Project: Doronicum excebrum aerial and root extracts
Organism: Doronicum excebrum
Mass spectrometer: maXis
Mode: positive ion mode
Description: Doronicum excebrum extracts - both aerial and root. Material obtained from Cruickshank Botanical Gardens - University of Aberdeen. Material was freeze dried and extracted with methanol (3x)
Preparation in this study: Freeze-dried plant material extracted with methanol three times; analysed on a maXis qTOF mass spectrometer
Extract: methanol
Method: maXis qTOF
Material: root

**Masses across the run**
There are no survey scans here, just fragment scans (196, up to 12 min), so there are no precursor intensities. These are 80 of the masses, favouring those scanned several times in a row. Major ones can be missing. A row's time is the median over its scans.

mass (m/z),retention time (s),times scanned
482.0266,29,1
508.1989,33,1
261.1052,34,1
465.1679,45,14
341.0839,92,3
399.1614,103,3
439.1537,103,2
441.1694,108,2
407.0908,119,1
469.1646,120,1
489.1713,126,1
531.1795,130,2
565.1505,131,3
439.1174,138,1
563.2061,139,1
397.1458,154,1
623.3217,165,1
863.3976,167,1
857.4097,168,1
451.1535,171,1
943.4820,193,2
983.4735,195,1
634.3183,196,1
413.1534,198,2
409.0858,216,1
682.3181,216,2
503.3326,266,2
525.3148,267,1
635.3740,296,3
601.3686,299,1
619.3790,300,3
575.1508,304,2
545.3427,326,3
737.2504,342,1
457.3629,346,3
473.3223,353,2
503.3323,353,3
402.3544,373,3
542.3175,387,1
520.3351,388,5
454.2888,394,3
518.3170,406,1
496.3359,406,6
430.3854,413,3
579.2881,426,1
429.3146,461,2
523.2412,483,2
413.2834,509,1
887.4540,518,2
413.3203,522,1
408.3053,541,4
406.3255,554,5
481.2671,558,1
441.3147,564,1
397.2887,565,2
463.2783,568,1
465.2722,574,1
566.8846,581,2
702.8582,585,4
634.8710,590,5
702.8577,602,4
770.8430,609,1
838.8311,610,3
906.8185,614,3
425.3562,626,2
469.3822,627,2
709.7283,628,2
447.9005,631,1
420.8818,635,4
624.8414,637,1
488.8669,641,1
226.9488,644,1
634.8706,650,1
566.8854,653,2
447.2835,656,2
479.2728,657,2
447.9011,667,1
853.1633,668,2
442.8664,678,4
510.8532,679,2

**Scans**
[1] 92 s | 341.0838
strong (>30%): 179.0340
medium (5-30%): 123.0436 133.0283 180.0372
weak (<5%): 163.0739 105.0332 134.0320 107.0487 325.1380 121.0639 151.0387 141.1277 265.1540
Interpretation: Formula C15H16O9, ion [M+H]+. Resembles Esculin (O=c1ccc2cc(OC3OC(CO)C(O)C(O)C3O)c(O)cc2o1) but not peak for peak; possibly an isomer. Ambiguous: Cichoriin (O=c1ccc2cc(O)c(OC3OC(CO)C(O)C(O)C3O)cc2o1) fits too.
Assigned peaks: m/z 105.0332 C7H5O+; m/z 123.0436 C7H7O2+; m/z 133.0283 C8H5O2+; m/z 151.0387 C8H7O3+; m/z 179.0340 C9H7O4+

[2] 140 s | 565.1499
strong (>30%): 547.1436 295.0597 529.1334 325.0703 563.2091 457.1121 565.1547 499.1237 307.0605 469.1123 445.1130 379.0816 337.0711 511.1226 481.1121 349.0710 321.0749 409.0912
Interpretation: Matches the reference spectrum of Schaftoside. Formula C26H28O14, ion [M+H]+, structure O=c1cc(-c2ccc(O)cc2)oc2c(C3OCC(O)C(O)C3O)c(O)c(C3OC(CO)C(O)C(O)C3O)c(O)c12. The isomer Isoschaftoside (O=c1cc(-c2ccc(O)cc2)oc2c(C3OC(CO)C(O)C(O)C3O)c(O)c(C3OCC(O)C(O)C3O)c(O)c12) fits about as well.
Assigned peaks: m/z 295.0597 C17H11O5+; m/z 307.0605 C18H11O5+; m/z 321.0749 C19H13O5+; m/z 325.0703 C18H13O6+; m/z 337.0711 C19H13O6+; m/z 445.1130 C22H21O10+; m/z 457.1121 C23H21O10+; m/z 469.1123 C24H21O10+; m/z 481.1121 C25H21O10+; m/z 499.1237 C25H23O11+; m/z 511.1226 C26H23O11+ (loss of 3 H2O); m/z 529.1334 C26H25O12+ (loss of 2 H2O); m/z 547.1436 C26H27O13+ (loss of H2O); m/z 565.1547 C26H29O14+ (precursor)

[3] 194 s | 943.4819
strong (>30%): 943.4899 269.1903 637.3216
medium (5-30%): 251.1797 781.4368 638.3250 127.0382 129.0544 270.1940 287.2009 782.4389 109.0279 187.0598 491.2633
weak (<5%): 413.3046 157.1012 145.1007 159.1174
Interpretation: Likely formula C47H74O19 ([M+H]+, ion C47H75O19+).
Structure candidates for C47H74O19 [M+H]+, most likely first: CC(=O)OCC1OC(OC2CC(O)CC3=CCC4C5CC6OC(CCC(C)COC7OC(CO)C(O)C(O)C7O)=C(C)C6C5(C)CCC4C32C)C(OC2OC(C)C(O)C(O)C2O)C(O)C1O, p=0.11; other, p=0.89
Assigned peaks: m/z 109.0279 C6H5O2+; m/z 127.0382 C6H7O3+; m/z 129.0544 C6H9O3+; m/z 145.1007 C11H13+; m/z 157.1012 C12H13+; m/z 159.1174 C12H15+; m/z 187.0598 C8H11O5+; m/z 251.1797 C19H23+; m/z 269.1903 C19H25O+; m/z 287.2009 C19H27O2+; m/z 413.3046 C27H41O3+; m/z 491.2633 C27H39O8+; m/z 637.3216 C33H49O12+; m/z 781.4368 C41H65O14+; m/z 943.4899 C47H75O19+ (precursor)

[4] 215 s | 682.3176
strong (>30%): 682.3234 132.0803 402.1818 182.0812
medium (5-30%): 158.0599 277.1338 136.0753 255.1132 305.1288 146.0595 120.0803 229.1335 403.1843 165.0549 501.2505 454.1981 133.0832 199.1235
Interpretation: Likely formula C38H43N5O7 ([M+H]+, ion C38H44N5O7+).
Assigned peaks: m/z 120.0803 C8H10N+; m/z 132.0803 C9H10N+; m/z 136.0753 C8H10NO+; m/z 146.0595 C9H8NO+; m/z 158.0599 C10H8NO+; m/z 165.0549 C9H9O3+; m/z 182.0812 C9H12NO3+; m/z 229.1335 C14H17N2O+; m/z 255.1132 C15H15N2O2+; m/z 277.1338 C18H17N2O+; m/z 305.1288 C19H17N2O2+; m/z 682.3234 C38H44N5O7+ (precursor)

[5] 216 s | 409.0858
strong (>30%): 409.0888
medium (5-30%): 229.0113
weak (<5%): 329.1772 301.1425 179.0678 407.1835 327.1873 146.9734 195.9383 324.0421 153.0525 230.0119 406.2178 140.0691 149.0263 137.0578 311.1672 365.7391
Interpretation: Likely formula C20H18O8 ([M+Na]+, ion C20H18NaO8+).

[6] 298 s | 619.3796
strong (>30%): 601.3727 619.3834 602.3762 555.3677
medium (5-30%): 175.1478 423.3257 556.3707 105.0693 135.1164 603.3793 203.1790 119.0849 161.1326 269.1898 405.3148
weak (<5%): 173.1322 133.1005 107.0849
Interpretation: Likely formula C35H54O9 ([M+H]+, ion C35H55O9+).
Assigned peaks: m/z 105.0693 C8H9+; m/z 107.0849 C8H11+; m/z 119.0849 C9H11+; m/z 133.1005 C10H13+; m/z 135.1164 C10H15+; m/z 161.1326 C12H17+; m/z 173.1322 C13H17+; m/z 175.1478 C13H19+; m/z 203.1790 C15H23+; m/z 269.1898 C19H25O+; m/z 405.3148 C29H41O+; m/z 423.3257 C29H43O2+; m/z 555.3677 C34H51O6+ (loss of CH2O2 + H2O); m/z 601.3727 C35H53O8+ (loss of H2O); m/z 619.3834 C35H55O9+ (precursor)

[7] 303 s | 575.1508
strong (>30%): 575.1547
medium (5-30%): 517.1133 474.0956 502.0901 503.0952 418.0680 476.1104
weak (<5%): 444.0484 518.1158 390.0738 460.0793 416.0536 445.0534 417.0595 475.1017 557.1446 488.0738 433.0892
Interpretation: Tentatively Aurasperone F, COc1cc(OC)c2c(O)c3c(=O)cc(C)oc3c(-c3c(O)cc4cc5c(c(O)c4c3OC)C(=O)CC(C)(O)O5)c2c1 or a related isomer (C31H26O11, [M+H]+). Likely class: Naphthopyrans.
Structure candidates for C31H26O11 [M+H]+, most likely first: Aurasperone F, COc1cc(OC)c2c(O)c3c(=O)cc(C)oc3c(-c3c(O)cc4cc5c(c(O)c4c3OC)C(=O)CC(C)(O)O5)c2c1, p=0.08; COc1cc(OC)c2c(O)c3c(c(-c4c(O)cc5cc(O)c6c(=O)cc(C)oc6c5c4OC)c2c1)OC(C)(O)CC3=O, p=0.03; other, p=0.89
Assigned peaks: m/z 390.0738 C22H14O7+•; m/z 417.0595 C23H13O8+; m/z 418.0680 C23H14O8+•; m/z 433.0892 C24H17O8+; m/z 445.0534 C24H13O9+; m/z 460.0793 C25H16O9+•; m/z 476.1104 C26H20O9+•; m/z 488.0738 C26H16O10+•; m/z 502.0901 C27H18O10+•; m/z 503.0952 C27H19O10+ (loss of C4H8O); m/z 517.1133 C28H21O10+ (loss of C3H6O); m/z 557.1446 C31H25O10+ (loss of H2O); m/z 575.1547 C31H27O11+ (precursor)

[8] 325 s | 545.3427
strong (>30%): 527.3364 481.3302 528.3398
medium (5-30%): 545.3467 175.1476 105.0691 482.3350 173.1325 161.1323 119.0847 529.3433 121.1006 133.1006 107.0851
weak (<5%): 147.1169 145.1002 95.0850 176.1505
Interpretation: Likely formula C32H48O7 ([M+H]+, ion C32H49O7+).
Assigned peaks: m/z 105.0691 C8H9+; m/z 107.0851 C8H11+; m/z 119.0847 C9H11+; m/z 121.1006 C9H13+; m/z 133.1006 C10H13+; m/z 147.1169 C11H15+; m/z 161.1323 C12H17+; m/z 173.1325 C13H17+; m/z 175.1476 C13H19+; m/z 481.3302 C31H45O4+ (loss of CH2O2 + H2O); m/z 527.3364 C32H47O6+ (loss of H2O); m/z 545.3467 C32H49O7+ (precursor)

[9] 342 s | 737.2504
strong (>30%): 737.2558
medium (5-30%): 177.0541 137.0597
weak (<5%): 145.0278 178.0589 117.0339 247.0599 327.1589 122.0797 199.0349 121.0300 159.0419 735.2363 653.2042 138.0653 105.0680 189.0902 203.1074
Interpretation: Tentatively COc1ccc(C=CC(=O)OCC(Cc2ccc(O)c(OC)c2)C(COC(=O)C=Cc2ccc(O)c(OC)c2)Cc2ccc(O)c(OC)c2)cc1O or a related isomer (C40H42O12, [M+Na]+).
Assigned peaks: m/z 117.0339 C8H5O+; m/z 137.0597 C8H9O2+; m/z 145.0278 C9H5O2+; m/z 159.0419 C8H8NaO2+; m/z 177.0541 C10H9O3+; m/z 189.0902 C12H13O2+; m/z 247.0599 C13H11O5+; m/z 327.1589 C20H23O4+; m/z 737.2558 C40H42NaO12+ (precursor)

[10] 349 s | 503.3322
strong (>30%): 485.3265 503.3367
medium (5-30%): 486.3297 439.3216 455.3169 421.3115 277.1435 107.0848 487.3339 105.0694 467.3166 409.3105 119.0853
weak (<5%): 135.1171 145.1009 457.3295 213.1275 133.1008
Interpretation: Likely formula C30H46O6 ([M+H]+, ion C30H47O6+).
Assigned peaks: m/z 105.0694 C8H9+; m/z 107.0848 C8H11+; m/z 119.0853 C9H11+; m/z 133.1008 C10H13+; m/z 135.1171 C10H15+; m/z 145.1009 C11H13+; m/z 213.1275 C15H17O+; m/z 277.1435 C16H21O4+; m/z 409.3105 C28H41O2+ (loss of C2H6O4); m/z 457.3295 C29H45O4+ (loss of CH2O2); m/z 485.3265 C30H45O5+ (loss of H2O); m/z 503.3367 C30H47O6+ (precursor)

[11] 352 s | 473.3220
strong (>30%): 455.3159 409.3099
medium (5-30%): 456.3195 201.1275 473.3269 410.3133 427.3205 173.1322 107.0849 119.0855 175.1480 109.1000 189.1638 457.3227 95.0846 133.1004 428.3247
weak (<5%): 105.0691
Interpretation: Likely formula C29H44O5 ([M+H]+, ion C29H45O5+).
Assigned peaks: m/z 95.0846 C7H11+; m/z 105.0691 C8H9+; m/z 107.0849 C8H11+; m/z 109.1000 C8H13+; m/z 119.0855 C9H11+; m/z 133.1004 C10H13+; m/z 173.1322 C13H17+; m/z 175.1480 C13H19+; m/z 189.1638 C14H21+; m/z 201.1275 C14H17O+; m/z 409.3099 C28H41O2+ (loss of CH2O2 + H2O); m/z 427.3205 C28H43O3+ (loss of CH2O2); m/z 455.3159 C29H43O4+ (loss of H2O); m/z 473.3269 C29H45O5+ (precursor)

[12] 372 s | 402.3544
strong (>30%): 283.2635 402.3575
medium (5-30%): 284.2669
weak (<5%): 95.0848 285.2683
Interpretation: Likely 2-hexadecanoyloxyethyl-bis(2-hydroxyethyl)-methylazanium, CCCCCCCCCCCCCCCC(=O)OCC[N+](C)(CCO)CCO or a close isomer (C23H48NO4, [M]+).
Assigned peaks: m/z 283.2635 C18H35O2+; m/z 402.3575 C23H48NO4+ (precursor)

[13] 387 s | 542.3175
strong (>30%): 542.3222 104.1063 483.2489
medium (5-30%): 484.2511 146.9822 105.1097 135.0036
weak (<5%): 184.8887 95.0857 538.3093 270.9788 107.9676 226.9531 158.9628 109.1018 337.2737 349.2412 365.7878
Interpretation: Likely formula C26H50NO7P ([M+Na]+, ion C26H50NNaO7P+).
Assigned peaks: m/z 95.0857 C7H11+; m/z 104.1063 C5H14NO+; m/z 146.9822 C2H5NaO4P+; m/z 483.2489 C23H41NaO7P+ (loss of C3H9N); m/z 542.3222 C26H50NNaO7P+ (precursor)

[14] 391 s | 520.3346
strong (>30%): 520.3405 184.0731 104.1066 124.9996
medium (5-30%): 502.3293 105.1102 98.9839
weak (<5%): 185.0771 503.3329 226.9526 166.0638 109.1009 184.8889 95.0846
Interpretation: Comes out with scan 13, and the two masses fit one molecule, C26H50NO7P, as [M+Na]+ there and [M+H]+ here. Fragments are those of a lysophosphatidylcholine. Mass fits LPC 18:2, C26H50NO7P, as [M+H]+.
Assigned peaks: m/z 98.9839 H4O4P+; m/z 104.1066 C5H14NO+; m/z 124.9996 C2H6O4P+; m/z 184.0731 C5H15NO4P+; m/z 502.3293 C26H49NO6P+ (loss of H2O); m/z 520.3405 C26H51NO7P+ (precursor)

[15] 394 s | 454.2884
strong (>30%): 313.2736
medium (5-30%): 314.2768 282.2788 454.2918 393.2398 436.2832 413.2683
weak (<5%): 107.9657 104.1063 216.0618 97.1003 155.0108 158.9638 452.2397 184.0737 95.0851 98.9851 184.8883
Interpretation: Fragments are those of a lysophosphatidylethanolamine. Mass fits LPE 16:0, C21H44NO7P, as [M+H]+.
Assigned peaks: m/z 97.1003 C7H13+; m/z 216.0618 C5H15NO6P+; m/z 282.2788 C18H36NO+; m/z 313.2736 C19H37O3+; m/z 393.2398 C19H38O6P+ (loss of C2H7NO); m/z 454.2918 C21H45NO7P+ (precursor)

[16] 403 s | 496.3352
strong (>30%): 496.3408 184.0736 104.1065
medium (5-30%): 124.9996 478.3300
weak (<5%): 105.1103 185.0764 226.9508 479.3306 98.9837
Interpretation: [M+H]+ of LPC 16:0, C24H50NO7P (rule-based lipid annotation).
Assigned peaks: m/z 104.1065 C5H14NO+; m/z 124.9996 C2H6O4P+; m/z 184.0736 C5H15NO4P+; m/z 478.3300 C24H49NO6P+ (loss of H2O); m/z 496.3408 C24H51NO7P+ (precursor)

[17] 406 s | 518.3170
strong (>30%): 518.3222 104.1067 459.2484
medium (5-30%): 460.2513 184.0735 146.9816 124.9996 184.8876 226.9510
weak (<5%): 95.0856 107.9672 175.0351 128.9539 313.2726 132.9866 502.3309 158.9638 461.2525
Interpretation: Elutes with scan 16, and the two masses fit one molecule, C24H50NO7P, as [M+H]+ there and [M+Na]+ here. C24H50NO7P, [M+Na]+: LPC 16:0 or an isomer (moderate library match).
Assigned peaks: m/z 95.0856 C7H11+; m/z 104.1067 C5H14NO+; m/z 146.9816 C2H5NaO4P+; m/z 313.2726 C19H37O3+; m/z 459.2484 C21H41NaO7P+ (loss of C3H9N); m/z 518.3222 C24H50NNaO7P+ (precursor)

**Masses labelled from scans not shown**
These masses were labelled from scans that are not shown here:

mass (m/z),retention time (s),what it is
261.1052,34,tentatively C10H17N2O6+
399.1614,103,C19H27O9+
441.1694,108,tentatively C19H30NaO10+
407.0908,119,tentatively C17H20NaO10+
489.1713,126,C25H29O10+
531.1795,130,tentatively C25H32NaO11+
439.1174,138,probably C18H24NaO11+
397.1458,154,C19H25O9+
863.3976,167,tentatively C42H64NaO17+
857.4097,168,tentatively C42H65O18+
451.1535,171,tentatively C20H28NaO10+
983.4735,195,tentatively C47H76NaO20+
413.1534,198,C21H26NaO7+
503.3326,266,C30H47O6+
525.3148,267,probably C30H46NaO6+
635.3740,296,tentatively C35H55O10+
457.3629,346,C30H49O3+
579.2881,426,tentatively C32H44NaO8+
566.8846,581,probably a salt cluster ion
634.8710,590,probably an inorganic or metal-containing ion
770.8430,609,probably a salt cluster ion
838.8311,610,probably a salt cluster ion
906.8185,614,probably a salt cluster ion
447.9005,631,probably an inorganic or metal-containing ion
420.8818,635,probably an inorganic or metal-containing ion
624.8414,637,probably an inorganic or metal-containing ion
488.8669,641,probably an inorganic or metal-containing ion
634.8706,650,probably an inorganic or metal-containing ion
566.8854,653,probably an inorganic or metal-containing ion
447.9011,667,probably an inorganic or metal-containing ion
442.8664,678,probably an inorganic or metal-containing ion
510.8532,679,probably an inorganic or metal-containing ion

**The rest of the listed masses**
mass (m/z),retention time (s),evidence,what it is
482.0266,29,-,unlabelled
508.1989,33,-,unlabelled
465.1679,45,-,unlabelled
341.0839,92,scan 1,"tentatively Esculin or an isomer, C15H16O9 [M+H]+"
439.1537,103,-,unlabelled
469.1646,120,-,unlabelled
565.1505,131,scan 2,"putatively Schaftoside or an isomer, C26H28O14 [M+H]+"
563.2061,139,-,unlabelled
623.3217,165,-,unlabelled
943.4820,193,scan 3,probably C47H74O19 [M+H]+
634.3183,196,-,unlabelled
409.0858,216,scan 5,probably C20H18O8 [M+Na]+
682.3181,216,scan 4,probably C38H43N5O7 [M+H]+
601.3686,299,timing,probably [M+H-H2O]+ of the molecule that gives 619.3790 (C35H54O9)
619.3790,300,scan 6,probably C35H54O9 [M+H]+
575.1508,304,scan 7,"tentatively Aurasperone F or an isomer, C31H26O11 [M+H]+"
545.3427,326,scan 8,probably C32H48O7 [M+H]+
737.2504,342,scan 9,"tentatively COc1ccc(C=CC(=O)OCC(Cc2ccc(O)c(OC)c2)C(COC(=O)C=Cc2ccc(O)c(OC)c2)Cc2ccc(O)c(OC)c2)cc1O or an isomer, C40H42O12 [M+Na]+"
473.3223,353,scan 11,probably C29H44O5 [M+H]+
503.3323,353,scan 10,probably C30H46O6 [M+H]+
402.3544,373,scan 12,"likely 2-hexadecanoyloxyethyl-bis(2-hydroxyethyl)-methylazanium or an isomer, C23H48NO4 [M]+, usually a lab contaminant"
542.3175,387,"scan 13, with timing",probably [M+Na]+ of the molecule that gives 520.3351 (LPC 18:2)
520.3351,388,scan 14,"LPC 18:2, C26H50NO7P [M+H]+"
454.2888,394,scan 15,"LPE 16:0, C21H44NO7P [M+H]+"
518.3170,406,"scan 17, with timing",probably [M+Na]+ of the molecule that gives 496.3359 (LPC 16:0)
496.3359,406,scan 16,"LPC 16:0, C24H50NO7P [M+H]+"
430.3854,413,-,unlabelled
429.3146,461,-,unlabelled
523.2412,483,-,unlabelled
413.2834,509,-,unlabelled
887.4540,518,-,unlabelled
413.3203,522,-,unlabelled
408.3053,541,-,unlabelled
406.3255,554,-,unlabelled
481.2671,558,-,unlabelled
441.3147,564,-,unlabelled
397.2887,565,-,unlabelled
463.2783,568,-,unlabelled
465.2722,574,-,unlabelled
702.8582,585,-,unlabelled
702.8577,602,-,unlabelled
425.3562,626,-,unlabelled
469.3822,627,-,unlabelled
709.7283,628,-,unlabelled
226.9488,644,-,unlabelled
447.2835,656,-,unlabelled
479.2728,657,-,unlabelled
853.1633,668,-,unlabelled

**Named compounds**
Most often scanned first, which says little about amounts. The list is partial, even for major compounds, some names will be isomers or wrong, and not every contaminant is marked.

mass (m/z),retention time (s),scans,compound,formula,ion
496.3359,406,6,LPC 16:0,C24H50NO7P,[M+H]+
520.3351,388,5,LPC 18:2,C26H50NO7P,[M+H]+
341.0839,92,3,tentatively Esculin or an isomer,C15H16O9,[M+H]+
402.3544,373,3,"likely 2-hexadecanoyloxyethyl-bis(2-hydroxyethyl)-methylazanium or an isomer, usually a lab contaminant",C23H48NO4,[M]+
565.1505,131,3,putatively Schaftoside or an isomer,C26H28O14,[M+H]+
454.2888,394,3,LPE 16:0,C21H44NO7P,[M+H]+
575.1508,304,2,tentatively Aurasperone F or an isomer,C31H26O11,[M+H]+
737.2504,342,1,tentatively COc1ccc(C=CC(=O)OCC(Cc2ccc(O)c(OC)c2)C(COC(=O)C=Cc2ccc(O)c(OC)c2)Cc2ccc(O)c(OC)c2)cc1O or an isomer,C40H42O12,[M+Na]+